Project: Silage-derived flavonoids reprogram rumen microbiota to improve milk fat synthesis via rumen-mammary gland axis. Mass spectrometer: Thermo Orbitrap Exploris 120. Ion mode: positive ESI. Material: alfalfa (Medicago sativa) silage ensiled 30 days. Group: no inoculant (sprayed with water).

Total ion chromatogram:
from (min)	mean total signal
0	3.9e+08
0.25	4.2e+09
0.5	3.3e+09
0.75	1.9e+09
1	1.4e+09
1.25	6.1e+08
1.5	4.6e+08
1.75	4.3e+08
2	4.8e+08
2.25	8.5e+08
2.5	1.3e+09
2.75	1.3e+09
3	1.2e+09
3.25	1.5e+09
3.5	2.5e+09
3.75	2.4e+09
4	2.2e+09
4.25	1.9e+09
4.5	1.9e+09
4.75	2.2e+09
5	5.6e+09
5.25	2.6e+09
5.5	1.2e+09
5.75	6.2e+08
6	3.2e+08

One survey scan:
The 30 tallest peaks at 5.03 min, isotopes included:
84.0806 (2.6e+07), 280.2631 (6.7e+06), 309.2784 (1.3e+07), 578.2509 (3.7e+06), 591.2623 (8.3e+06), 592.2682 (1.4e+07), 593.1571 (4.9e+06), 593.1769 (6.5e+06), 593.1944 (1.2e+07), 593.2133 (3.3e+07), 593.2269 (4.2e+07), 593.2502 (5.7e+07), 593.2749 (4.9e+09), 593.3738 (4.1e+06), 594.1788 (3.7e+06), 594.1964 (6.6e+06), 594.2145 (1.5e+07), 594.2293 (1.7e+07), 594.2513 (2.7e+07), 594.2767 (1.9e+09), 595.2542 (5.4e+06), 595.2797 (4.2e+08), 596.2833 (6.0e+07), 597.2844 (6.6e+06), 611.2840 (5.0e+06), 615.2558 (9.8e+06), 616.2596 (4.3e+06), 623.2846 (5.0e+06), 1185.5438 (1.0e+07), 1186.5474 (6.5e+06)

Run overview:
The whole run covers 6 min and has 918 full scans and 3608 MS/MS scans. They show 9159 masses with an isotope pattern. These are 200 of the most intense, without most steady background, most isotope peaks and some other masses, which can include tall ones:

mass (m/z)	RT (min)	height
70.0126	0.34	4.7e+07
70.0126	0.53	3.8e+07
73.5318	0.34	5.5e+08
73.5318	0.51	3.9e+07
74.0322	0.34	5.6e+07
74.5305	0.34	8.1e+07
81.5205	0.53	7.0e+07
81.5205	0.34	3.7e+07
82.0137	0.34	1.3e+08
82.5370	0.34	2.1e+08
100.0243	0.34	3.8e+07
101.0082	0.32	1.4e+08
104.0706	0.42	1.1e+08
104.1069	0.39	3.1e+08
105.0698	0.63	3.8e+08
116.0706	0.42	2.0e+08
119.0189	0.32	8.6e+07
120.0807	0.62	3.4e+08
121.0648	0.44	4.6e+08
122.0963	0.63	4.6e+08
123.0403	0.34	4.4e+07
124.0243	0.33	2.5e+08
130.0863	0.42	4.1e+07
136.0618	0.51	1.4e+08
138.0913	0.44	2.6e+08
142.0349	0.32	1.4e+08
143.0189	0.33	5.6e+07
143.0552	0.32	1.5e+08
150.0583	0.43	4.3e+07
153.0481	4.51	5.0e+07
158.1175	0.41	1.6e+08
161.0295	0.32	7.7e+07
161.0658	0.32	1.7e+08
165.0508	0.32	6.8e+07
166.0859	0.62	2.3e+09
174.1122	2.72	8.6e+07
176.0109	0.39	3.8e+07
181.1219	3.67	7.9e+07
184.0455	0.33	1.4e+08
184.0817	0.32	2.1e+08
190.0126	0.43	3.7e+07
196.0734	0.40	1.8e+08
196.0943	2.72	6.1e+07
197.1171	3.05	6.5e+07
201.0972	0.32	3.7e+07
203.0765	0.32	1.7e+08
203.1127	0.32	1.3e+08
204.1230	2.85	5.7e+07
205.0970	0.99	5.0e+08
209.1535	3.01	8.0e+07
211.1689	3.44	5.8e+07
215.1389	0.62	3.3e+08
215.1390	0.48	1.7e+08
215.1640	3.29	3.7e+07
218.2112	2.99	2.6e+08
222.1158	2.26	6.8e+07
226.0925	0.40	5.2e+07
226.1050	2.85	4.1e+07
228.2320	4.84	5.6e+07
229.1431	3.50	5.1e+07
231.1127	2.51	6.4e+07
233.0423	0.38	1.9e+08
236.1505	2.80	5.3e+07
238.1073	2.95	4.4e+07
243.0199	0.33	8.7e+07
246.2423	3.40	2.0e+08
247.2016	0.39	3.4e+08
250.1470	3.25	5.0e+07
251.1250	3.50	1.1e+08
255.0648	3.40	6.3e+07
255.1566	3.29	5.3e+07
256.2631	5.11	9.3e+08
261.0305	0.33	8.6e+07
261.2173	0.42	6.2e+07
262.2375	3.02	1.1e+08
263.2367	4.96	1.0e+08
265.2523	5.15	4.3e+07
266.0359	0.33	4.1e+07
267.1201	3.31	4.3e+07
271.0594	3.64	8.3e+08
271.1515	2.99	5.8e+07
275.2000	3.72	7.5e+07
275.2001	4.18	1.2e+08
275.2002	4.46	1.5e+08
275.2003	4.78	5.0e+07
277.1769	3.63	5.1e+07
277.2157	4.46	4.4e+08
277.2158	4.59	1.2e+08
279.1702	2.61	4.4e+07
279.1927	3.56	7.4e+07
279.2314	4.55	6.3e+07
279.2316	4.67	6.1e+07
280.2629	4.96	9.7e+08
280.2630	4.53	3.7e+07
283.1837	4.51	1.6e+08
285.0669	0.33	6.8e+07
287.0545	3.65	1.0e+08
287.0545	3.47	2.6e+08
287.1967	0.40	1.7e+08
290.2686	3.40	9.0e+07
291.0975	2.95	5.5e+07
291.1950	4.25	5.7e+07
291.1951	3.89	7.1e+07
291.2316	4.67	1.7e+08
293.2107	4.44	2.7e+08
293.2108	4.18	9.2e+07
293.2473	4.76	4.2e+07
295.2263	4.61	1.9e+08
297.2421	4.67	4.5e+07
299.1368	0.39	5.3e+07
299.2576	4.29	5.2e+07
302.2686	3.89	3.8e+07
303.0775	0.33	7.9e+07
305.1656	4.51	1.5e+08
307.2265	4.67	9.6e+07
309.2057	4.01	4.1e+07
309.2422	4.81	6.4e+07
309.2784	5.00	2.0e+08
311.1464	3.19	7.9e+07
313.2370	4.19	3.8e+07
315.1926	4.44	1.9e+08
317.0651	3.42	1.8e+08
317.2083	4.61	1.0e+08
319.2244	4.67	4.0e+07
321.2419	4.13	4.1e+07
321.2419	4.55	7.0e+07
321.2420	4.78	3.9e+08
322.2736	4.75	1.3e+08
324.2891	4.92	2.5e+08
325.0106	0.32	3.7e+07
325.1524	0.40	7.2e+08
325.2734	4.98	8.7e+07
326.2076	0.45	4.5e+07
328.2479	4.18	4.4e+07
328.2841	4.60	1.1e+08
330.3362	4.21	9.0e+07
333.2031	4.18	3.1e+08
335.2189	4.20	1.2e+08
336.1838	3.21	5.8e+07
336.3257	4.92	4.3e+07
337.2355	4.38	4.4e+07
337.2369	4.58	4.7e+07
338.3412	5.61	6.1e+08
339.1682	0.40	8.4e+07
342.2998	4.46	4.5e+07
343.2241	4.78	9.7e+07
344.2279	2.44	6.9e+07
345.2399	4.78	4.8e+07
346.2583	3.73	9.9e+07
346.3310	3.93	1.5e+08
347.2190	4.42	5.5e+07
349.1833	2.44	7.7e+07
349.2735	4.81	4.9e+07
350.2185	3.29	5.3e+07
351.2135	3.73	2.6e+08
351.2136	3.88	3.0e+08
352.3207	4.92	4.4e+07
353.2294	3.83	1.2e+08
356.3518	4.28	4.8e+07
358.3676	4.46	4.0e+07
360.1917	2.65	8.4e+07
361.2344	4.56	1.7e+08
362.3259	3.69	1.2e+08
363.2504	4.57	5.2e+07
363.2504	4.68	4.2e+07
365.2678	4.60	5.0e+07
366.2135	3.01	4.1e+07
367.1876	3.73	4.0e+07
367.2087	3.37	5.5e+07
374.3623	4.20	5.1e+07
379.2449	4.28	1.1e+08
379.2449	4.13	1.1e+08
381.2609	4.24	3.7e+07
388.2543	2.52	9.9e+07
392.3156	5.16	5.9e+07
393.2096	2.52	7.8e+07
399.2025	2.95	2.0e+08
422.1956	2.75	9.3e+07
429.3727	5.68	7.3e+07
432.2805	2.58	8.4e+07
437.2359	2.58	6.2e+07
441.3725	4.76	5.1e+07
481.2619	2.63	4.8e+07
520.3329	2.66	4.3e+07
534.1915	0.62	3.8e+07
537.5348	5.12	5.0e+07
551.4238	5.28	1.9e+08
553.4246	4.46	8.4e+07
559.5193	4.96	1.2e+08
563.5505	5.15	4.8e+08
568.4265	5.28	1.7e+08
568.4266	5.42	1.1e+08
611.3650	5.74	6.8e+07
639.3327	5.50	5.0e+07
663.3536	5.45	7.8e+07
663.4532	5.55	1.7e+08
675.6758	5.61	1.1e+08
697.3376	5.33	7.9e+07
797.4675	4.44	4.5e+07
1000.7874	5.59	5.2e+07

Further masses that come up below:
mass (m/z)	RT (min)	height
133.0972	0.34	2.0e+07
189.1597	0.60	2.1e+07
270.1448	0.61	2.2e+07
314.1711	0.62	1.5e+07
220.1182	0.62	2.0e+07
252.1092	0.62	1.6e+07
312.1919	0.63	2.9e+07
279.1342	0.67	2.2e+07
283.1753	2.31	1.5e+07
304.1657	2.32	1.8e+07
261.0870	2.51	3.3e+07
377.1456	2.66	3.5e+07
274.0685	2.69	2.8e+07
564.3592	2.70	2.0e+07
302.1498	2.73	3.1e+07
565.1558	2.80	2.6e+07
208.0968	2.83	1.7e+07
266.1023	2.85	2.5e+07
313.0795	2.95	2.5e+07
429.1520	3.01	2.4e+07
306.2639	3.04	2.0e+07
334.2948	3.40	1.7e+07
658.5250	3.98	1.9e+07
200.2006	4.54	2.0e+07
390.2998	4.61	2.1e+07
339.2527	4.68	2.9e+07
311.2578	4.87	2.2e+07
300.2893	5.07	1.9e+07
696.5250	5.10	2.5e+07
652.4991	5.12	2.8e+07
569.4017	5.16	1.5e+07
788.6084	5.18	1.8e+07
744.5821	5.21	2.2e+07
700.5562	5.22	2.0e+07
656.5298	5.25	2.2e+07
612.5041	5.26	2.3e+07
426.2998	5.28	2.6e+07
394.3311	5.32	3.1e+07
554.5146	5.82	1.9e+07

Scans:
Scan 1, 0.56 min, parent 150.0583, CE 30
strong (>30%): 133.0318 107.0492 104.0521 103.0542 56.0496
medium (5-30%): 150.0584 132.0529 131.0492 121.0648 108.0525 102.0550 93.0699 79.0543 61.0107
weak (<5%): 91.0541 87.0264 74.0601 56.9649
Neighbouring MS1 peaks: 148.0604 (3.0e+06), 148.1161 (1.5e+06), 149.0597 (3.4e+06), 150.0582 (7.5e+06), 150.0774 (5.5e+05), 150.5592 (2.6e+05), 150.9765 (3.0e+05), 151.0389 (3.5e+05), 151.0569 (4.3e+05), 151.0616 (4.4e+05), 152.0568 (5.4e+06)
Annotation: [M+H]+ of C5H11NO2S, probably Methionine, CSCCC(N)C(=O)O.

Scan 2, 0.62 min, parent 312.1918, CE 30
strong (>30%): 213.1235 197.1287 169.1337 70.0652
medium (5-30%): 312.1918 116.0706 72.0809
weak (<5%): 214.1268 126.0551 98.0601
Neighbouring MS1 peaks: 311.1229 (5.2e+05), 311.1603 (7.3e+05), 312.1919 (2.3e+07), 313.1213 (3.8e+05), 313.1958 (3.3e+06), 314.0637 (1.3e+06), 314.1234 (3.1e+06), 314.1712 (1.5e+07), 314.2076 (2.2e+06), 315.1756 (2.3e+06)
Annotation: Val-pro-pro, C15H25N3O4, [M+H]+, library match (level 2). SMILES CC(C)C(N)C(=O)N1CCCC1C(=O)N1CCCC1C(=O)O. Belongs to Organic Polymers / Polypeptides.
Fragment ions: 70.0652: C4H8N+ pyrrolinium (proline/pyrrolidine immonium); 72.0809: C4H10N+ valine immonium; 116.0706: C5H10NO2+ (piece *N1CCCC1C(=O)O); 169.1337: C9H17N2O+ (piece *C1CCCN1C(=O)C(N)C(C)C); 197.1287: C10H17N2O2+ (piece *C(=O)C1CCCN1C(=O)C(N)C(C)C); 213.1235: C10H17N2O3+ (piece *N1CCCC1C(=O)N1CCCC1C(=O)O); 312.1918: C15H26N3O4+ precursor

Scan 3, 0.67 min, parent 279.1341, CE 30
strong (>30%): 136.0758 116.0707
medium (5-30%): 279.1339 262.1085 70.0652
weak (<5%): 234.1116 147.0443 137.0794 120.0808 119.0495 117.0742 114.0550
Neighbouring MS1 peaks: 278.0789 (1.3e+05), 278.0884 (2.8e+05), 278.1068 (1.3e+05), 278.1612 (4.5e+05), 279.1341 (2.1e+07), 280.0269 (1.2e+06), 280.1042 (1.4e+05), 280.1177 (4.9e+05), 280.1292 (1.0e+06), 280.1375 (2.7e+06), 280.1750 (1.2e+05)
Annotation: Putatively tyrosyl-proline (C14H18N2O4, [M+H]+): NC(Cc1ccc(O)cc1)C(=O)N1CCCC1C(=O)O. Belongs to Organic acids and derivatives > Carboxylic acids and derivatives.
Fragment ions: 70.0652: C4H8N+ pyrrolinium (proline/pyrrolidine immonium); 114.0550: C5H8NO2+ (piece *N1CCCC1C(=O)O); 116.0707: C5H10NO2+ (piece *N1CCCC1C(=O)O); 119.0495: C8H7O+; 120.0808: C8H10N+ phenylalanine immonium; 136.0758: C8H10NO+ tyrosine immonium; 147.0443: C9H7O2+; 234.1116: C13H16NO3+; 262.1085: C14H16NO4+; 279.1339: C14H19N2O4+ precursor

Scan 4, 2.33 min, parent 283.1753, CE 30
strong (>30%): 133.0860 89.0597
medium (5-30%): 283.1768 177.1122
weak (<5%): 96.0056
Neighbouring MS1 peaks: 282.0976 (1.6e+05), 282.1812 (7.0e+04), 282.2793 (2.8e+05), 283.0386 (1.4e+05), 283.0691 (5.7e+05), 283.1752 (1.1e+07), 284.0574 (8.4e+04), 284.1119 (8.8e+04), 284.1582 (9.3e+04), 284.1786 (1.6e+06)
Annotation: Neutral formula C12H26O7 ([M+H]+); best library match Hexaethylene glycol, SMILES C(COCCO)OCCOCCOCCOCCO. Class: Organooxygen compounds.
Fragment ions: 89.0597: C4H9O2+ (piece *CCOCCO); 133.0860: C6H13O3+ (piece *CCOCCOCCO); 177.1122: C8H17O4+ (piece *CCOCCOCCOCCO); 283.1768: C12H27O7+ precursor

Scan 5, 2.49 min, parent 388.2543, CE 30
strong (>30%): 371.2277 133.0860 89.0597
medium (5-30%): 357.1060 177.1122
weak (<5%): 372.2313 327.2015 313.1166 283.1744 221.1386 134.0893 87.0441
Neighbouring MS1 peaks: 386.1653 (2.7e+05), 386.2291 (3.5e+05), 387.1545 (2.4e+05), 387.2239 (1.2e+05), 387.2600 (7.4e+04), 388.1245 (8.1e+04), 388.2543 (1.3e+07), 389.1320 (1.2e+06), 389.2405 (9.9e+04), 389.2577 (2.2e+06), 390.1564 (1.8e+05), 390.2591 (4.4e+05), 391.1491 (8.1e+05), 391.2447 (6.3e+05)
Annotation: [M+NH4]+ of C16H34O9: Octaethylene glycol, OCCOCCOCCOCCOCCOCCOCCOCCO. (p = 0.91). Likely class: Organooxygen compounds.
Chance of each structure for C16H34O9 [M+NH4]+: Octaethylene glycol, OCCOCCOCCOCCOCCOCCOCCOCCO: 91%; something else: 9%
Fragment ions: 87.0441: C4H7O2+; 89.0597: C4H9O2+ (piece *CCOCCO); 133.0860: C6H13O3+ (piece *CCOCCOCCO); 177.1122: C8H17O4+ (piece *CCOCCOCCOCCO); 371.2277: C16H35O9+

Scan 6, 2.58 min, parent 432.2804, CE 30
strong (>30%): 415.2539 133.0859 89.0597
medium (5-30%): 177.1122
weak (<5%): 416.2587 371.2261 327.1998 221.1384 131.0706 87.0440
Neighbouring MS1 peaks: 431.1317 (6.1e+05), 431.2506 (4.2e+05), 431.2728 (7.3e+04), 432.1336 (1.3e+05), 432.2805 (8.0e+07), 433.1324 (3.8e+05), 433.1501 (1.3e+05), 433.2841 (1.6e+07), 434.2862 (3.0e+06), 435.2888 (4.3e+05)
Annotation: [M+NH4]+ of C18H38O10, probably Nonaethylene glycol, OCCOCCOCCOCCOCCOCCOCCOCCOCCO. (p = 0.88). Likely class: Organooxygen compounds.
Chance of each structure for C18H38O10 [M+NH4]+: Nonaethylene glycol, OCCOCCOCCOCCOCCOCCOCCOCCOCCO: 88%; something else: 12%
Fragment ions: 87.0440: C4H7O2+; 89.0597: C4H9O2+ (piece *CCOCCO); 133.0859: C6H13O3+ (piece *CCOCCOCCO); 177.1122: C8H17O4+ (piece *CCOCCOCCOCCO); 415.2539: C18H39O10+

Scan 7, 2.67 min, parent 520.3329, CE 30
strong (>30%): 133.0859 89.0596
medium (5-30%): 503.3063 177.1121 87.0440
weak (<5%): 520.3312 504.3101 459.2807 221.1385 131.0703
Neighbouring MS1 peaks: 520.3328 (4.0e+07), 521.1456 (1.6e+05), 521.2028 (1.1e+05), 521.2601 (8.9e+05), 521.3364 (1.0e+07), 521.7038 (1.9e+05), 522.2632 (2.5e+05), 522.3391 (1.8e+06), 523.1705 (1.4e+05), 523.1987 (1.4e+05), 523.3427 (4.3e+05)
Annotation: C22H46O12, seen as [M+NH4]+. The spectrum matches undecaethylene glycol, OCCOCCOCCOCCOCCOCCOCCOCCOCCOCCOCCO (MSI level 2). Class: Organooxygen compounds.
Fragment ions: 87.0440: C4H7O2+; 89.0596: C4H9O2+ (piece *CCOCCO); 131.0703: C6H11O3+; 133.0859: C6H13O3+ (piece *CCOCCOCCO); 177.1121: C8H17O4+ (piece *CCOCCOCCOCCO); 221.1385: C10H21O5+ (piece *CCOCCOCCOCCOCCO); 503.3063: C22H47O12+; 520.3312: C22H50NO12+ precursor

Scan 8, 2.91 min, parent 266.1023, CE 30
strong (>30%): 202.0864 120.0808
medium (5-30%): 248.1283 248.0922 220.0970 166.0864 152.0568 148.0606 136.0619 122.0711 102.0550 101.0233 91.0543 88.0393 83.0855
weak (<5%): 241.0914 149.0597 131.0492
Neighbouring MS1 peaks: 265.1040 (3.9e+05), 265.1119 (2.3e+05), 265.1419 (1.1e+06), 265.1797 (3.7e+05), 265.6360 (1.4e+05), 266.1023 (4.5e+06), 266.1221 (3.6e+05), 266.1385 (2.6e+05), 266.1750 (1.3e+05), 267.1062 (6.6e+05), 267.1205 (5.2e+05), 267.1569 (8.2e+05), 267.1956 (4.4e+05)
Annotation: [M+H]+ of C13H15NO5; best candidate, uncertain: N-succinyl-phenylalanine, O=C(O)CCC(=O)NC(Cc1ccccc1)C(=O)O. (p = 0.65). Likely class: Carboxylic acids and derivatives.
Chance of each structure for C13H15NO5 [M+H]+: N-succinyl-phenylalanine, O=C(O)CCC(=O)NC(Cc1ccccc1)C(=O)O: 65%; something else: 35%
Fragment ions: 83.0855: C6H11+; 88.0393: C3H6NO2+; 91.0543: C7H7+; 101.0233: C4H5O3+; 102.0550: C4H8NO2+; 120.0808: C8H10N+; 131.0492: C9H7O+; 148.0606: C5H10NO4+; 149.0597: C9H9O2+; 166.0864: C9H12NO2+; 202.0864: C12H12NO2+; 220.0970: C12H14NO3+; 248.0922: C13H14NO4+

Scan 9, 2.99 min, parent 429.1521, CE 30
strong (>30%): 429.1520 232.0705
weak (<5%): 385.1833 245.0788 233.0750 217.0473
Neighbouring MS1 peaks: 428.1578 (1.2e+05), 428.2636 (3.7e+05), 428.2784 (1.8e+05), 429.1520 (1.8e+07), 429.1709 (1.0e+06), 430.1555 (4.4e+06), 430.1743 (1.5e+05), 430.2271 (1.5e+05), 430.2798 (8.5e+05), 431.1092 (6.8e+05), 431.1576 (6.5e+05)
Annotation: [M+Na]+ of C21H26O8; best candidate, uncertain: COc1cc(C(O)C(CO)Oc2c(OC)cc(C=CCO)cc2OC)ccc1O. (p = 0.60).
Chance of each structure for C21H26O8 [M+Na]+: COc1cc(C(O)C(CO)Oc2c(OC)cc(C=CCO)cc2OC)ccc1O: 60%; COc1ccc(C(O)C(CO)Oc2c(OC)cc(C=CCO)cc2OC)cc1O: 4%; something else: 36%
Fragment ions: 217.0473: C10H10NaO4+; 232.0705: C11H13NaO4+•; 429.1520: C21H26NaO8+ precursor

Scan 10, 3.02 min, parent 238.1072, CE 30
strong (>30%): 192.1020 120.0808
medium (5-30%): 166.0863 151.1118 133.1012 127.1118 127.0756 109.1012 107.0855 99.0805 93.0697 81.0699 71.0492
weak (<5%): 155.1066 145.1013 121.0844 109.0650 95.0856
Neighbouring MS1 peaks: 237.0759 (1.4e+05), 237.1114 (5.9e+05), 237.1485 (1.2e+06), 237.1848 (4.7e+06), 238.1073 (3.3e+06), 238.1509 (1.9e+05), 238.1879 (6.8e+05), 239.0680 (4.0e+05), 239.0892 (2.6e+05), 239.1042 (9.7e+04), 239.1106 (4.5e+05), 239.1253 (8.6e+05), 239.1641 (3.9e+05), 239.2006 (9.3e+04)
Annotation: [M+H]+ of C12H15NO4, probably N-lactoyl-phenylalanine, CC(O)C(=O)NC(Cc1ccccc1)C(=O)O. (p = 0.77). Likely class: Carboxylic acids and derivatives.
Chance of each structure for C12H15NO4 [M+H]+: N-lactoyl-phenylalanine, CC(O)C(=O)NC(Cc1ccccc1)C(=O)O: 77%; something else: 23%
Fragment ions: 71.0492: C4H7O+; 81.0699: C6H9+; 93.0697: C7H9+ (piece *Cc1ccccc1); 95.0856: C7H11+; 99.0805: C6H11O+; 107.0855: C8H11+; 109.0650: C7H9O+; 109.1012: C8H13+; 120.0808: C8H10N+ phenylalanine immonium; 127.0756: C7H11O2+; 133.1012: C10H13+; 145.1013: C11H13+; 151.1118: C10H15O+; 155.1066: C9H15O2+; 166.0863: C9H12NO2+ (piece *NC(Cc1ccccc1)C(=O)O); 192.1020: C11H14NO2+

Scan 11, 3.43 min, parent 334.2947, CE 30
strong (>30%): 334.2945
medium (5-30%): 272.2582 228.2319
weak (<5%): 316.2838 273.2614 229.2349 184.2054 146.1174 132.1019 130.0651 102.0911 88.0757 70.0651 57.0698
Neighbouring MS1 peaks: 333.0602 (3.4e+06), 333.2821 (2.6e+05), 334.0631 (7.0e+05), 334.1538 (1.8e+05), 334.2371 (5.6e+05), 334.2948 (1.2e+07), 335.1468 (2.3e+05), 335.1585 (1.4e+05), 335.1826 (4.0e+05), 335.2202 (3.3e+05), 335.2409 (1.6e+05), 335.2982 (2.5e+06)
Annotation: Likely 2-[2-[decyl-[2-(2-hydroxyethoxy)ethyl]amino]ethoxy]ethanol, CCCCCCCCCCN(CCOCCO)CCOCCO or a close isomer (C18H39NO4, [M+H]+). (p = 0.73). Likely class: Organonitrogen compounds.
Fragment ions: 70.0651: C4H8N+; 88.0757: C4H10NO+; 132.1019: C6H14NO2+; 146.1174: C7H16NO2+; 228.2319: C14H30NO+; 272.2582: C16H34NO2+; 316.2838: C18H38NO3+; 334.2945: C18H40NO4+ precursor

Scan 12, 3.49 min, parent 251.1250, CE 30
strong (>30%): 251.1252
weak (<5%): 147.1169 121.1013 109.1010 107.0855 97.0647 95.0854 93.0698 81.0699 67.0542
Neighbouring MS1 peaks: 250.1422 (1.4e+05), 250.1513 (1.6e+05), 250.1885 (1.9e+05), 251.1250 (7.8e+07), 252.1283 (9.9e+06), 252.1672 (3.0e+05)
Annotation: Probably FA 12:2;O2, C12H20O4, as [M+Na]+. Another ion of the same compound would help confirm this. (p = 0.70).
Fragment ions: 67.0542: C5H7+; 81.0699: C6H9+; 93.0698: C7H9+; 95.0854: C7H11+; 97.0647: C6H9O+; 107.0855: C8H11+; 109.1010: C8H13+; 121.1013: C9H13+; 147.1169: C11H15+; 251.1252: C12H20NaO4+ precursor

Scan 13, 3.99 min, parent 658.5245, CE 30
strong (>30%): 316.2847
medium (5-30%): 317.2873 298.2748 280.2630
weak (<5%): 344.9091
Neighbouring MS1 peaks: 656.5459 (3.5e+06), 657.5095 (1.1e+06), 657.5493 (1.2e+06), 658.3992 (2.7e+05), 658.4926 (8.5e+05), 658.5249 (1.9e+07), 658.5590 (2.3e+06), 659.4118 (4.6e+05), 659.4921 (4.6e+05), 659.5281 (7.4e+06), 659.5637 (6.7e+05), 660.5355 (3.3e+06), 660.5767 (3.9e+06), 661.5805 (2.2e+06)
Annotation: Probably HexCer 31:1;O2, C37H71NO8, as [M+H]+. (p = 0.72).
Fragment ions: 280.2630: C18H34NO+; 298.2748: C18H36NO2+; 316.2847: C18H38NO3+

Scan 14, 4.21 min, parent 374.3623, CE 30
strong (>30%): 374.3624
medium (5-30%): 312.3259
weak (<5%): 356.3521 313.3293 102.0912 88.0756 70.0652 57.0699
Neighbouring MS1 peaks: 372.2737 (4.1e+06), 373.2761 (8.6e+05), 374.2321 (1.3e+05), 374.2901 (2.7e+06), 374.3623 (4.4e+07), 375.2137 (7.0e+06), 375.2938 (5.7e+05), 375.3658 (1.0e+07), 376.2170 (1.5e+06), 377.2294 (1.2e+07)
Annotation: [M+H]+ of C22H47NO3; a weak lead is 2-[hexadecyl-[2-(2-hydroxyethoxy)ethyl]amino]ethanol, CCCCCCCCCCCCCCCCN(CCO)CCOCCO or something close to it. (p = 0.61).
Fragment ions: 88.0756: C4H10NO+; 102.0912: C5H12NO+; 312.3259: C20H42NO+; 356.3521: C22H46NO2+; 374.3624: C22H48NO3+ precursor

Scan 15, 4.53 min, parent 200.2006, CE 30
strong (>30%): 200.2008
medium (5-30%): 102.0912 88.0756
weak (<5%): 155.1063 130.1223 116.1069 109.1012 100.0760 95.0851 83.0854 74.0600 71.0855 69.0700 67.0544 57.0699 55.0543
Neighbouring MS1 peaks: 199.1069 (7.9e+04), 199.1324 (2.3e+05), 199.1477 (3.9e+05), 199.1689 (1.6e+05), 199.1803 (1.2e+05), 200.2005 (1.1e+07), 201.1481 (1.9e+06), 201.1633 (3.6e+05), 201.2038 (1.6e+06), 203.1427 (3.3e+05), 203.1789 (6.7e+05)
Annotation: Likely Dodecanamide, CCCCCCCCCCCC(N)=O or a close isomer (C12H25NO, [M+H]+). (p = 0.76). Likely class: Fatty Acyls.
Fragment ions: 55.0543: C4H7+; 57.0699: C4H9+; 67.0544: C5H7+; 69.0700: C5H9+; 71.0855: C5H11+; 74.0600: C3H8NO+; 83.0854: C6H11+; 88.0756: C4H10NO+; 95.0851: C7H11+; 100.0760: C5H10NO+; 102.0912: C5H12NO+; 109.1012: C8H13+; 116.1069: C6H14NO+; 130.1223: C7H16NO+; 200.2008: C12H26NO+ precursor

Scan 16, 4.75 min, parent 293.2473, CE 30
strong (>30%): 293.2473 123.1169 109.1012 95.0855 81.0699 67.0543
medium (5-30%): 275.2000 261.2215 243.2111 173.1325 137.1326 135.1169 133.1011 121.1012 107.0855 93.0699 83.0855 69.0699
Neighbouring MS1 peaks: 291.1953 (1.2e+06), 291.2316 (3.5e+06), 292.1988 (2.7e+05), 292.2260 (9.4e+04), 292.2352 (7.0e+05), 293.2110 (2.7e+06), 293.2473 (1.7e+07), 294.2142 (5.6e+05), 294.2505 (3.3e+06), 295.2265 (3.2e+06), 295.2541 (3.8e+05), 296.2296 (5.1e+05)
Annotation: Tentatively the lipid FA 18:3 methyl ester (C19H32O2, [M+H]+). (p = 0.59).
Fragment ions: 67.0543: C5H7+; 69.0699: C5H9+; 81.0699: C6H9+; 83.0855: C6H11+; 93.0699: C7H9+; 95.0855: C7H11+; 107.0855: C8H11+; 109.1012: C8H13+; 121.1012: C9H13+; 123.1169: C9H15+; 133.1011: C10H13+; 135.1169: C10H15+; 137.1326: C10H17+; 243.2111: C18H27+; 261.2215: C18H29O+; 293.2473: C19H33O2+ precursor

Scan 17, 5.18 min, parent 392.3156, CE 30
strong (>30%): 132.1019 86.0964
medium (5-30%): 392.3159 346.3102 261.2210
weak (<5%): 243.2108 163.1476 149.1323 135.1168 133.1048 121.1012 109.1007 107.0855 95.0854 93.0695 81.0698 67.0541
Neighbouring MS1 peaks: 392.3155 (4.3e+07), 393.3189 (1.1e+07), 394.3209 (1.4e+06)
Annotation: [M+H]+ of FA 18:3 amide of leucine, C24H41NO3; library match, given at the level the spectrum supports. Compound class: N-acyl amide.
Fragment ions: 81.0698: C6H9+; 86.0964: C5H12N+; 93.0695: C7H9+; 95.0854: C7H11+; 107.0855: C8H11+; 109.1007: C8H13+; 121.1012: C9H13+; 132.1019: C6H14NO2+; 135.1168: C10H15+; 149.1323: C11H17+; 163.1476: C12H19+; 243.2108: C18H27+; 261.2210: C18H29O+; 346.3102: C23H40NO+; 392.3159: C24H42NO3+ precursor

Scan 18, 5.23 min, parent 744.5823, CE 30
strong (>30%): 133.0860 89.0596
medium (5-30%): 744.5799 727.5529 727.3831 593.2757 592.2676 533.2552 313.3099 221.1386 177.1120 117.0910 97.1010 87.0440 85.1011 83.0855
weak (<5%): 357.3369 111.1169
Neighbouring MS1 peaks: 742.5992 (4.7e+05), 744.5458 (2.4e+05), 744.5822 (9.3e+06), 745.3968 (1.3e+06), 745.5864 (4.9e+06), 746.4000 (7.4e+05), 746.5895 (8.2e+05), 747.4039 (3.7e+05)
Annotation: [M+NH4]+ of C38H78O12; a weak lead is CCCCCCCCCCCCCCCCOCCOCCOCCOCCOCCOCCOCCOCCOCCOCCOCCO or something close to it. (p = 0.61). Likely class: Organooxygen compounds.
Fragment ions: 83.0855: C6H11+; 85.1011: C6H13+; 87.0440: C4H7O2+; 89.0596: C4H9O2+; 97.1010: C7H13+; 111.1169: C8H15+; 117.0910: C6H13O2+; 133.0860: C6H13O3+; 177.1120: C8H17O4+; 221.1386: C10H21O5+; 313.3099: C20H41O2+; 357.3369: C22H45O3+; 744.5799: C38H82NO12+ precursor

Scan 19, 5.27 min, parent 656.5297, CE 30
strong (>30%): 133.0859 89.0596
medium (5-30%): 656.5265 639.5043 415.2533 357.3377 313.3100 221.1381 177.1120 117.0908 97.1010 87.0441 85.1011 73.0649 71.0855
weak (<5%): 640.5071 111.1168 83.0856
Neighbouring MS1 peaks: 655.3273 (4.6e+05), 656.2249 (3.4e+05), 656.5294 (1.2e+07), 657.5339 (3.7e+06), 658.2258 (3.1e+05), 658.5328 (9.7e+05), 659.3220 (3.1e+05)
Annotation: [M+NH4]+ of C34H70O10; a weak lead is CCCCCCCCCCCCCCCCOCCOCCOCCOCCOCCOCCOCCOCCOCCO or something close to it. (p = 0.66). Likely class: Organooxygen compounds.
Fragment ions: 71.0855: C5H11+; 73.0649: C4H9O+; 83.0856: C6H11+; 85.1011: C6H13+; 87.0441: C4H7O2+; 97.1010: C7H13+; 111.1168: C8H15+; 117.0908: C6H13O2+; 313.3100: C20H41O2+; 357.3377: C22H45O3+; 415.2533: C18H39O10+; 639.5043: C34H71O10+; 656.5265: C34H74NO10+ precursor

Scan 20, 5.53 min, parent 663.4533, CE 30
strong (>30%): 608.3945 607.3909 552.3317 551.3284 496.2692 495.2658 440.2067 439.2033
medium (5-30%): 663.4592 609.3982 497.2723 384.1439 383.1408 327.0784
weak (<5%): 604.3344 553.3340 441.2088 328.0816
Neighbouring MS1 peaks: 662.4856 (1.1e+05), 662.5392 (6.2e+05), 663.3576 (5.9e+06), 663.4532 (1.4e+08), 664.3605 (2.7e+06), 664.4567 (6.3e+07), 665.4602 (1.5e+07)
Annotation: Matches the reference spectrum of Tris(2,4-di-tert-butylphenyl)phosphate. Formula C42H63O4P, ion [M+H]+, structure CC(C)(C)c1cc(C(C)(C)C)ccc1OP(=O)(Oc1ccc(C(C)(C)C)cc1C(C)(C)C)Oc1ccc(C(C)(C)C)cc1C(C)(C)C. (Organic acids and derivatives > Organic phosphoric acids and derivatives).
Fragment ions: 327.0784: C18H16O4P+; 383.1408: C22H24O4P+; 439.2033: C26H32O4P+; 495.2658: C30H40O4P+; 551.3284: C34H48O4P+; 607.3909: C38H56O4P+; 663.4592: C42H64O4P+ precursor

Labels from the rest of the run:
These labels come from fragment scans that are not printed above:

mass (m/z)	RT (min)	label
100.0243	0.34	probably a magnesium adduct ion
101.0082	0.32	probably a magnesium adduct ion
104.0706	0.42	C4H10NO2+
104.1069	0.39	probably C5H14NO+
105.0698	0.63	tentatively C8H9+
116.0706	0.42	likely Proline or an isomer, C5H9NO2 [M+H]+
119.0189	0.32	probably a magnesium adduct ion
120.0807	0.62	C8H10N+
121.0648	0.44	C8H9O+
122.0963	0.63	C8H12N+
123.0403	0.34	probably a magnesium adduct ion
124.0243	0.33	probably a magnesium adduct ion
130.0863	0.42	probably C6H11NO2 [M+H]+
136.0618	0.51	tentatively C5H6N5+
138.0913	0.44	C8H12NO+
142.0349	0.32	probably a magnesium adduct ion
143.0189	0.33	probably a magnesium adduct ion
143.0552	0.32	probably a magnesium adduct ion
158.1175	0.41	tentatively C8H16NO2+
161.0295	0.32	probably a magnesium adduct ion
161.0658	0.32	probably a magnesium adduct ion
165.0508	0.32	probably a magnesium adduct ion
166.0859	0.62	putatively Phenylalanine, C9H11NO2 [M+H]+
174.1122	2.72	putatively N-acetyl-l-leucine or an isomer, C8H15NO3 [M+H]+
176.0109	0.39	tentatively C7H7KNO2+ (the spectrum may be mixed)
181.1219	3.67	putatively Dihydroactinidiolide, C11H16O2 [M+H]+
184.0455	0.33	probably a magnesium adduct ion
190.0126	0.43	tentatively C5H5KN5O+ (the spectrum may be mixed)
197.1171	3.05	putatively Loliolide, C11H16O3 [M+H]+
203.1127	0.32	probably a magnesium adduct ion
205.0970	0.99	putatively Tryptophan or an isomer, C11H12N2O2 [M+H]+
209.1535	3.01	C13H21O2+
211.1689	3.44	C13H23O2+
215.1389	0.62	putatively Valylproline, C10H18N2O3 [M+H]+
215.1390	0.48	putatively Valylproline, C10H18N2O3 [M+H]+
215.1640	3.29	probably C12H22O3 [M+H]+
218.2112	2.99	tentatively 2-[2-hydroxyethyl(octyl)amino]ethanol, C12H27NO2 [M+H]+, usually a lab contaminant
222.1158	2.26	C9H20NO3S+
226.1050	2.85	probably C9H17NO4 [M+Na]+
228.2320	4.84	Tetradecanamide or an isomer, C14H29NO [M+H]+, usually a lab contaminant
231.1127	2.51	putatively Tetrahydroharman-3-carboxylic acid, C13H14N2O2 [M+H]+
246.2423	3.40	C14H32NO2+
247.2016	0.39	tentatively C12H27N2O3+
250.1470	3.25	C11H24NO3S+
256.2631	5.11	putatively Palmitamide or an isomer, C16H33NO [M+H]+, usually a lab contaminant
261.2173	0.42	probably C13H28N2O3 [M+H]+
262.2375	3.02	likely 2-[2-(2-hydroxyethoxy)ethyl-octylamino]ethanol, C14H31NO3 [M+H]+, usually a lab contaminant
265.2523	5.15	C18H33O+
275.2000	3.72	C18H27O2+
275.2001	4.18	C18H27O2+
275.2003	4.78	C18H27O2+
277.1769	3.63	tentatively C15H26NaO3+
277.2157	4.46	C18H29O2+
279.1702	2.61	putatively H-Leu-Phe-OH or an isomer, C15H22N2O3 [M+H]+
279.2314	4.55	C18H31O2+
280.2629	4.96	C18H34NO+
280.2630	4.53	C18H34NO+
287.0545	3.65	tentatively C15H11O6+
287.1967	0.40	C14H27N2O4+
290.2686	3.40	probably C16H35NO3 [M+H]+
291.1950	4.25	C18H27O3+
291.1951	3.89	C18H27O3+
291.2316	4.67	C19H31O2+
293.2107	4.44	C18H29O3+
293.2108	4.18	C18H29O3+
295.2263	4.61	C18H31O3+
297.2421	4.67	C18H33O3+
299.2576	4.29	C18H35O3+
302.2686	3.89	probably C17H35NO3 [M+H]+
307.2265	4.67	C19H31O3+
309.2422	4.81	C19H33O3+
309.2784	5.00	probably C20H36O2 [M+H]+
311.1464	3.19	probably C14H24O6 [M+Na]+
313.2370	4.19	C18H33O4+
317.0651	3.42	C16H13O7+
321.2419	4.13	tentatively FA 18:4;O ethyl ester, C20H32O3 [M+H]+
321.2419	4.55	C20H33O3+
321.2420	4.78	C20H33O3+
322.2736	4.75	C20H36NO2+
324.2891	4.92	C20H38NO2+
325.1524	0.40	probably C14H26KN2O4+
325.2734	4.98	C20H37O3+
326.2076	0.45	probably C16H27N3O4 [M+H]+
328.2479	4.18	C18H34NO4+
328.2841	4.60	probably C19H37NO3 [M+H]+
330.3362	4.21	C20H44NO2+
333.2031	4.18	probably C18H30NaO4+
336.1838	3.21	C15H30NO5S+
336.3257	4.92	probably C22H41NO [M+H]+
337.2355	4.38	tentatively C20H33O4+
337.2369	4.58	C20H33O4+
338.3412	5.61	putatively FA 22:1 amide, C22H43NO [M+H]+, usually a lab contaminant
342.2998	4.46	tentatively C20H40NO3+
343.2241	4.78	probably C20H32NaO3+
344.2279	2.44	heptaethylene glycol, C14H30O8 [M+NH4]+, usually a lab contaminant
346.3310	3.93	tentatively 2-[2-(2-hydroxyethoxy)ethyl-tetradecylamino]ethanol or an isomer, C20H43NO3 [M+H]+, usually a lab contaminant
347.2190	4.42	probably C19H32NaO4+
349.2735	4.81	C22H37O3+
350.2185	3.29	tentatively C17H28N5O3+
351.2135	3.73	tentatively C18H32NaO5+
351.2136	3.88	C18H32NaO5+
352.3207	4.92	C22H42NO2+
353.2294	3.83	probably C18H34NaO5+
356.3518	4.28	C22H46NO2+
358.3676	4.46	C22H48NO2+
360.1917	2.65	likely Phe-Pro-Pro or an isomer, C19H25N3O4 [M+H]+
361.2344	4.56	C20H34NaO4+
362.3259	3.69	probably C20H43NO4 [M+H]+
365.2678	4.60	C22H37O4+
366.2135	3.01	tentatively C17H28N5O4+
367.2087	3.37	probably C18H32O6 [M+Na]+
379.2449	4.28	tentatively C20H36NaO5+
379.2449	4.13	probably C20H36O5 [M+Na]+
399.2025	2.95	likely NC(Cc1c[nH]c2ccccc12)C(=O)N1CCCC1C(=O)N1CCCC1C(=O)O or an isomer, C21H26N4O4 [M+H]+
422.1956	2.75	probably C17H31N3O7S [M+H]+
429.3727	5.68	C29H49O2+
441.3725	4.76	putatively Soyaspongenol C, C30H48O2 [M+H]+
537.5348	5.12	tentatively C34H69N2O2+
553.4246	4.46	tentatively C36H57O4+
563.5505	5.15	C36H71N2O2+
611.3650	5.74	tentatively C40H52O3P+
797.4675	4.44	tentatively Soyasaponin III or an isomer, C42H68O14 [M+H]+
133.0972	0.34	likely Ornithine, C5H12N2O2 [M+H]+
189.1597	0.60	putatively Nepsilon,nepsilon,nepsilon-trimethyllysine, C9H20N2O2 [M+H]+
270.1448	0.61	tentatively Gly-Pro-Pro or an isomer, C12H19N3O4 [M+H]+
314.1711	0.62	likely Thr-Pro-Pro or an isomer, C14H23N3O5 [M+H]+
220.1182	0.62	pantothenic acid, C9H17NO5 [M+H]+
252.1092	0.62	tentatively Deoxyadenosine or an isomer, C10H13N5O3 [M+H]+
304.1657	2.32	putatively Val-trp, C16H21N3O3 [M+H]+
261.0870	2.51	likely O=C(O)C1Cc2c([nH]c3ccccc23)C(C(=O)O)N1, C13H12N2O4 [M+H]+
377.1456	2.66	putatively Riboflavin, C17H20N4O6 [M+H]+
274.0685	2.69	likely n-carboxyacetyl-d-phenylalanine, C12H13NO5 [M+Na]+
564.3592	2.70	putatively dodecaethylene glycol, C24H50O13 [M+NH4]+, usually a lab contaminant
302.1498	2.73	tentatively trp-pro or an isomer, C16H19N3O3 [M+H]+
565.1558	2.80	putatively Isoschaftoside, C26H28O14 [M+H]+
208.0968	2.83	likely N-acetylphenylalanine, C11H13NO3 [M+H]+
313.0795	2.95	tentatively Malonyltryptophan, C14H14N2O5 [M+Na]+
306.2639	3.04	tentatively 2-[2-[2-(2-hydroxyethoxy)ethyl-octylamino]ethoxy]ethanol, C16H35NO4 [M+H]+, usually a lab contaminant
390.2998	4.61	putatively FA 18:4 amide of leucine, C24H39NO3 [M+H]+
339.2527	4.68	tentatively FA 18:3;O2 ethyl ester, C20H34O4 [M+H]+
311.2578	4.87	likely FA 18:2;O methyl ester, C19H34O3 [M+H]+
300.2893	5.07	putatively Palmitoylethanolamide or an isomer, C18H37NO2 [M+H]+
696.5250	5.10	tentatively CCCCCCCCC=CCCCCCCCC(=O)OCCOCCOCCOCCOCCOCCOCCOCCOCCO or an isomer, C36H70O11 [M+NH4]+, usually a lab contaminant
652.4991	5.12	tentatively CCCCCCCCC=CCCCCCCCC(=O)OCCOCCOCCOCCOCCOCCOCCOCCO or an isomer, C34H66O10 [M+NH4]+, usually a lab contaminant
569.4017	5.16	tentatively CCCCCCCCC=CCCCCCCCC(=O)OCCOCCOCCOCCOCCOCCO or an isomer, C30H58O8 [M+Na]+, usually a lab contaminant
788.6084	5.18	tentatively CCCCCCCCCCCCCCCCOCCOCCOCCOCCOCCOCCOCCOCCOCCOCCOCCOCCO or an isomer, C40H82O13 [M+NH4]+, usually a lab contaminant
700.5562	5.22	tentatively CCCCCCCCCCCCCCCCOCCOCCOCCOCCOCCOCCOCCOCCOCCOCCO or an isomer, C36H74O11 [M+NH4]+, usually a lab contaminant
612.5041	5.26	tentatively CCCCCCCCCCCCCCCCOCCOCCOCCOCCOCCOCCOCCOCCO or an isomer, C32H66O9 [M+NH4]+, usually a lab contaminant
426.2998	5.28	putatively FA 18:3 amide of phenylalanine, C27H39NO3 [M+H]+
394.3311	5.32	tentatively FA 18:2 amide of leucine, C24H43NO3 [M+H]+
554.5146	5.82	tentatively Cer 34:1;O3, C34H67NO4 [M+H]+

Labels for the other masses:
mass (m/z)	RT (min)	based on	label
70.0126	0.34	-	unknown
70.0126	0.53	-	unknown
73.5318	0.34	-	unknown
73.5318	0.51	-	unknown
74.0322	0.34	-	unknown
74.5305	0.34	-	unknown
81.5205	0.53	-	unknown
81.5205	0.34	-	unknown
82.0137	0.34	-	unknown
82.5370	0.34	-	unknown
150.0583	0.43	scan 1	likely Methionine, C5H11NO2S [M+H]+
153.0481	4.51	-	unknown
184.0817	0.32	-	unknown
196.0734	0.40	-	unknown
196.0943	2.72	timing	probably [M+Na]+ of the molecule that gives 174.1122 (putatively N-acetyl-l-leucine or an isomer)
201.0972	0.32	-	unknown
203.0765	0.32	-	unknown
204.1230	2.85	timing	probably [M+H]+ of the molecule that gives 226.1050 (C9H17NO4)
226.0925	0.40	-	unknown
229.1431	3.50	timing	probably [M+H]+ of the molecule that gives 251.1250 (likely FA 12:2;O2)
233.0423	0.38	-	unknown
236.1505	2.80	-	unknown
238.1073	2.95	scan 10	likely N-lactoyl-phenylalanine, C12H15NO4 [M+H]+
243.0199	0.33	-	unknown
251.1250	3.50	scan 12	likely FA 12:2;O2, C12H20O4 [M+Na]+
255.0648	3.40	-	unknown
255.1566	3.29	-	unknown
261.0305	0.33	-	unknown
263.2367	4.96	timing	probably [M+H-NH3]+ of the molecule that gives 280.2629 (C18H33NO)
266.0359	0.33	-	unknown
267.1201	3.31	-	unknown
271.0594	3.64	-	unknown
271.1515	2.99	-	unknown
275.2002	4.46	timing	probably [M+H-H2O]+ of the molecule that gives 293.2107 (C18H28O3)
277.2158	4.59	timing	probably [M+H-H2O]+ of the molecule that gives 295.2263 (C18H30O3)
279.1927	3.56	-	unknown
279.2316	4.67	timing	probably [M+H-H2O]+ of the molecule that gives 297.2421 (C18H32O3)
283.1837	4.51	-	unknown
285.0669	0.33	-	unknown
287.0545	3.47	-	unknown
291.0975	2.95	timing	probably [M+H]+ of the molecule that gives 313.0795 (tentatively Malonyltryptophan)
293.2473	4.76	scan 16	tentatively FA 18:3 methyl ester, C19H32O2 [M+H]+
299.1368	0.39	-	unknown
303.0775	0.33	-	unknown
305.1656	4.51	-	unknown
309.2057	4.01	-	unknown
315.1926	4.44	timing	probably [M+Na]+ of the molecule that gives 293.2107 (C18H28O3)
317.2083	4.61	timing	probably [M+Na]+ of the molecule that gives 295.2263 (C18H30O3)
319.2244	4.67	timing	probably [M+Na]+ of the molecule that gives 297.2421 (C18H32O3)
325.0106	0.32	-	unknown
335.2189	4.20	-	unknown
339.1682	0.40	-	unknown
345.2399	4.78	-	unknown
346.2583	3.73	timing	probably [M+NH4]+ of the molecule that gives 351.2135 (tentatively C18H32O5)
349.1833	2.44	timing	probably [M+Na]+ of the molecule that gives 344.2279 (heptaethylene glycol), usually a lab contaminant
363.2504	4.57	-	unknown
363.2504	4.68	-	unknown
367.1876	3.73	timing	probably [M+K]+ of the molecule that gives 351.2135 (tentatively C18H32O5)
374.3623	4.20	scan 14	tentatively 2-[hexadecyl-[2-(2-hydroxyethoxy)ethyl]amino]ethanol or an isomer, C22H47NO3 [M+H]+, usually a lab contaminant
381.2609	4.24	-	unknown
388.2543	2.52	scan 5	Octaethylene glycol, C16H34O9 [M+NH4]+, usually a lab contaminant
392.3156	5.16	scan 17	putatively FA 18:3 amide of leucine, C24H41NO3 [M+H]+
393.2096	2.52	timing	probably [M+Na]+ of the molecule that gives 388.2543 (Octaethylene glycol), usually a lab contaminant
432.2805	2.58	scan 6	likely Nonaethylene glycol, C18H38O10 [M+NH4]+, usually a lab contaminant
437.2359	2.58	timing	probably [M+Na]+ of the molecule that gives 432.2805 (likely Nonaethylene glycol), usually a lab contaminant
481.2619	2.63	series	probably a PEG-type polymer or detergent, in a series with steps of C2H4O
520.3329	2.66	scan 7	putatively undecaethylene glycol, C22H46O12 [M+NH4]+, usually a lab contaminant
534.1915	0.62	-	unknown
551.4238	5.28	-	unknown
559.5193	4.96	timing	probably [2M+H]+ of the molecule that gives 280.2629 (C18H33NO)
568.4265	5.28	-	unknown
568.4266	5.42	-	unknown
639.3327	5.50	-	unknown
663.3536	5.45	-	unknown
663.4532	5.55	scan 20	putatively Tris(2,4-di-tert-butylphenyl)phosphate, C42H63O4P [M+H]+, usually a lab contaminant
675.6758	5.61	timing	probably [2M+H]+ of the molecule that gives 338.3412 (putatively FA 22:1 amide), usually a lab contaminant
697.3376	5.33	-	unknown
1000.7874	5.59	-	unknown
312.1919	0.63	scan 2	putatively Val-pro-pro, C15H25N3O4 [M+H]+
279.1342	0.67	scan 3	putatively tyrosyl-proline, C14H18N2O4 [M+H]+
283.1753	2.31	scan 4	putatively Hexaethylene glycol, C12H26O7 [M+H]+, usually a lab contaminant
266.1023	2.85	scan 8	tentatively N-succinyl-phenylalanine, C13H15NO5 [M+H]+
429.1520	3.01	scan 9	tentatively COc1cc(C(O)C(CO)Oc2c(OC)cc(C=CCO)cc2OC)ccc1O, C21H26O8 [M+Na]+
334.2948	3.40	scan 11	likely 2-[2-[decyl-[2-(2-hydroxyethoxy)ethyl]amino]ethoxy]ethanol or an isomer, C18H39NO4 [M+H]+, usually a lab contaminant
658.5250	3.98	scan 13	likely HexCer 31:1;O2, C37H71NO8 [M+H]+
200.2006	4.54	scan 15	likely Dodecanamide or an isomer, C12H25NO [M+H]+, usually a lab contaminant
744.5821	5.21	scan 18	tentatively CCCCCCCCCCCCCCCCOCCOCCOCCOCCOCCOCCOCCOCCOCCOCCOCCO or an isomer, C38H78O12 [M+NH4]+, usually a lab contaminant
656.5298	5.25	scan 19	tentatively CCCCCCCCCCCCCCCCOCCOCCOCCOCCOCCOCCOCCOCCOCCO or an isomer, C34H70O10 [M+NH4]+, usually a lab contaminant

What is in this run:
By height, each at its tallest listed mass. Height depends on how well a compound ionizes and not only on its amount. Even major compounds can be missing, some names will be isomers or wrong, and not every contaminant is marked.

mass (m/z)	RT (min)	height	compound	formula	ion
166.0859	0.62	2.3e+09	putatively Phenylalanine	C9H11NO2	[M+H]+
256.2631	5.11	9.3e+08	putatively Palmitamide or an isomer, usually a lab contaminant	C16H33NO	[M+H]+
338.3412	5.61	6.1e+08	putatively FA 22:1 amide, usually a lab contaminant	C22H43NO	[M+H]+
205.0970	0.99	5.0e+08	putatively Tryptophan or an isomer	C11H12N2O2	[M+H]+
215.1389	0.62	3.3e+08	putatively Valylproline	C10H18N2O3	[M+H]+
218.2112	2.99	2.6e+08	tentatively 2-[2-hydroxyethyl(octyl)amino]ethanol, usually a lab contaminant	C12H27NO2	[M+H]+
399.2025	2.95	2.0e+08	likely NC(Cc1c[nH]c2ccccc12)C(=O)N1CCCC1C(=O)N1CCCC1C(=O)O or an isomer	C21H26N4O4	[M+H]+
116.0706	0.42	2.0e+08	likely Proline or an isomer	C5H9NO2	[M+H]+
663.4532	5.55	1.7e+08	putatively Tris(2,4-di-tert-butylphenyl)phosphate, usually a lab contaminant	C42H63O4P	[M+H]+
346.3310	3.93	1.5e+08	tentatively 2-[2-(2-hydroxyethoxy)ethyl-tetradecylamino]ethanol or an isomer, usually a lab contaminant	C20H43NO3	[M+H]+
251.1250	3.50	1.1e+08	likely FA 12:2;O2	C12H20O4	[M+Na]+
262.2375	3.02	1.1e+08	likely 2-[2-(2-hydroxyethoxy)ethyl-octylamino]ethanol, usually a lab contaminant	C14H31NO3	[M+H]+
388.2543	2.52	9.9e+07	Octaethylene glycol, usually a lab contaminant	C16H34O9	[M+NH4]+
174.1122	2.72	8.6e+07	putatively N-acetyl-l-leucine or an isomer	C8H15NO3	[M+H]+
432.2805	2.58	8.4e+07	likely Nonaethylene glycol, usually a lab contaminant	C18H38O10	[M+NH4]+
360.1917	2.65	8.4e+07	likely Phe-Pro-Pro or an isomer	C19H25N3O4	[M+H]+
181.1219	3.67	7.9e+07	putatively Dihydroactinidiolide	C11H16O2	[M+H]+
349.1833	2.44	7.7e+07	heptaethylene glycol, usually a lab contaminant	C14H30O8	probably [M+Na]+
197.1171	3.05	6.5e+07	putatively Loliolide	C11H16O3	[M+H]+
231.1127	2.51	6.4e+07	putatively Tetrahydroharman-3-carboxylic acid	C13H14N2O2	[M+H]+
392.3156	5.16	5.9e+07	putatively FA 18:3 amide of leucine	C24H41NO3	[M+H]+
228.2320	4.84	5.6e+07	Tetradecanamide or an isomer, usually a lab contaminant	C14H29NO	[M+H]+
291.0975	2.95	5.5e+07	tentatively Malonyltryptophan	C14H14N2O5	probably [M+H]+
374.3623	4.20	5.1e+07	tentatively 2-[hexadecyl-[2-(2-hydroxyethoxy)ethyl]amino]ethanol or an isomer, usually a lab contaminant	C22H47NO3	[M+H]+
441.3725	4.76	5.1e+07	putatively Soyaspongenol C	C30H48O2	[M+H]+
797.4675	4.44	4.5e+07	tentatively Soyasaponin III or an isomer	C42H68O14	[M+H]+
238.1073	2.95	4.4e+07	likely N-lactoyl-phenylalanine	C12H15NO4	[M+H]+
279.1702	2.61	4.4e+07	putatively H-Leu-Phe-OH or an isomer	C15H22N2O3	[M+H]+
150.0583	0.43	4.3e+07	likely Methionine	C5H11NO2S	[M+H]+
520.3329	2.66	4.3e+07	putatively undecaethylene glycol, usually a lab contaminant	C22H46O12	[M+NH4]+
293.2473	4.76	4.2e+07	tentatively FA 18:3 methyl ester	C19H32O2	[M+H]+
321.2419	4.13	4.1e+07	tentatively FA 18:4;O ethyl ester	C20H32O3	[M+H]+
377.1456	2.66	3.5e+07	putatively Riboflavin	C17H20N4O6	[M+H]+
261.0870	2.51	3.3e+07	likely O=C(O)C1Cc2c([nH]c3ccccc23)C(C(=O)O)N1	C13H12N2O4	[M+H]+
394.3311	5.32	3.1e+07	tentatively FA 18:2 amide of leucine	C24H43NO3	[M+H]+
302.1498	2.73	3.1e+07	tentatively trp-pro or an isomer	C16H19N3O3	[M+H]+
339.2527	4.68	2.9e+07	tentatively FA 18:3;O2 ethyl ester	C20H34O4	[M+H]+
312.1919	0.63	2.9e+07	putatively Val-pro-pro	C15H25N3O4	[M+H]+
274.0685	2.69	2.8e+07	likely n-carboxyacetyl-d-phenylalanine	C12H13NO5	[M+Na]+
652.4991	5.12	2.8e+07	tentatively CCCCCCCCC=CCCCCCCCC(=O)OCCOCCOCCOCCOCCOCCOCCOCCO or an isomer, usually a lab contaminant	C34H66O10	[M+NH4]+
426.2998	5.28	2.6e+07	putatively FA 18:3 amide of phenylalanine	C27H39NO3	[M+H]+
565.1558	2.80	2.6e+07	putatively Isoschaftoside	C26H28O14	[M+H]+
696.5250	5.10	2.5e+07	tentatively CCCCCCCCC=CCCCCCCCC(=O)OCCOCCOCCOCCOCCOCCOCCOCCOCCO or an isomer, usually a lab contaminant	C36H70O11	[M+NH4]+
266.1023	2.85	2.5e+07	tentatively N-succinyl-phenylalanine	C13H15NO5	[M+H]+
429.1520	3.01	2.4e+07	tentatively COc1cc(C(O)C(CO)Oc2c(OC)cc(C=CCO)cc2OC)ccc1O	C21H26O8	[M+Na]+
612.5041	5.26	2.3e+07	tentatively CCCCCCCCCCCCCCCCOCCOCCOCCOCCOCCOCCOCCOCCO or an isomer, usually a lab contaminant	C32H66O9	[M+NH4]+
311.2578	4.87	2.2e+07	likely FA 18:2;O methyl ester	C19H34O3	[M+H]+
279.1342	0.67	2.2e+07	putatively tyrosyl-proline	C14H18N2O4	[M+H]+
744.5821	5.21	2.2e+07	tentatively CCCCCCCCCCCCCCCCOCCOCCOCCOCCOCCOCCOCCOCCOCCOCCOCCO or an isomer, usually a lab contaminant	C38H78O12	[M+NH4]+
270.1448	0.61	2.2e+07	tentatively Gly-Pro-Pro or an isomer	C12H19N3O4	[M+H]+
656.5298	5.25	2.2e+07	tentatively CCCCCCCCCCCCCCCCOCCOCCOCCOCCOCCOCCOCCOCCOCCO or an isomer, usually a lab contaminant	C34H70O10	[M+NH4]+
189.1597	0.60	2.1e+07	putatively Nepsilon,nepsilon,nepsilon-trimethyllysine	C9H20N2O2	[M+H]+
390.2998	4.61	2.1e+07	putatively FA 18:4 amide of leucine	C24H39NO3	[M+H]+
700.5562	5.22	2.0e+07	tentatively CCCCCCCCCCCCCCCCOCCOCCOCCOCCOCCOCCOCCOCCOCCOCCO or an isomer, usually a lab contaminant	C36H74O11	[M+NH4]+
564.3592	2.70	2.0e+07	putatively dodecaethylene glycol, usually a lab contaminant	C24H50O13	[M+NH4]+
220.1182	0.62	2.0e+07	pantothenic acid	C9H17NO5	[M+H]+
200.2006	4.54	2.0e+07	likely Dodecanamide or an isomer, usually a lab contaminant	C12H25NO	[M+H]+
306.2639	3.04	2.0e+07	tentatively 2-[2-[2-(2-hydroxyethoxy)ethyl-octylamino]ethoxy]ethanol, usually a lab contaminant	C16H35NO4	[M+H]+
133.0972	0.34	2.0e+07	likely Ornithine	C5H12N2O2	[M+H]+
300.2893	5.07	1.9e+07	putatively Palmitoylethanolamide or an isomer	C18H37NO2	[M+H]+
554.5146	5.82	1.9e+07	tentatively Cer 34:1;O3	C34H67NO4	[M+H]+
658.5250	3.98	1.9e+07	likely HexCer 31:1;O2	C37H71NO8	[M+H]+
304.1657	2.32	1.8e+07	putatively Val-trp	C16H21N3O3	[M+H]+
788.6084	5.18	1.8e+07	tentatively CCCCCCCCCCCCCCCCOCCOCCOCCOCCOCCOCCOCCOCCOCCOCCOCCOCCO or an isomer, usually a lab contaminant	C40H82O13	[M+NH4]+
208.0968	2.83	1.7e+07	likely N-acetylphenylalanine	C11H13NO3	[M+H]+
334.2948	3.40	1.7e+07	likely 2-[2-[decyl-[2-(2-hydroxyethoxy)ethyl]amino]ethoxy]ethanol or an isomer, usually a lab contaminant	C18H39NO4	[M+H]+
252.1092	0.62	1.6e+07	tentatively Deoxyadenosine or an isomer	C10H13N5O3	[M+H]+
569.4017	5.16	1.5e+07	tentatively CCCCCCCCC=CCCCCCCCC(=O)OCCOCCOCCOCCOCCOCCO or an isomer, usually a lab contaminant	C30H58O8	[M+Na]+
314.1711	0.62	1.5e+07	likely Thr-Pro-Pro or an isomer	C14H23N3O5	[M+H]+
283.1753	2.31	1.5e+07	putatively Hexaethylene glycol, usually a lab contaminant	C12H26O7	[M+H]+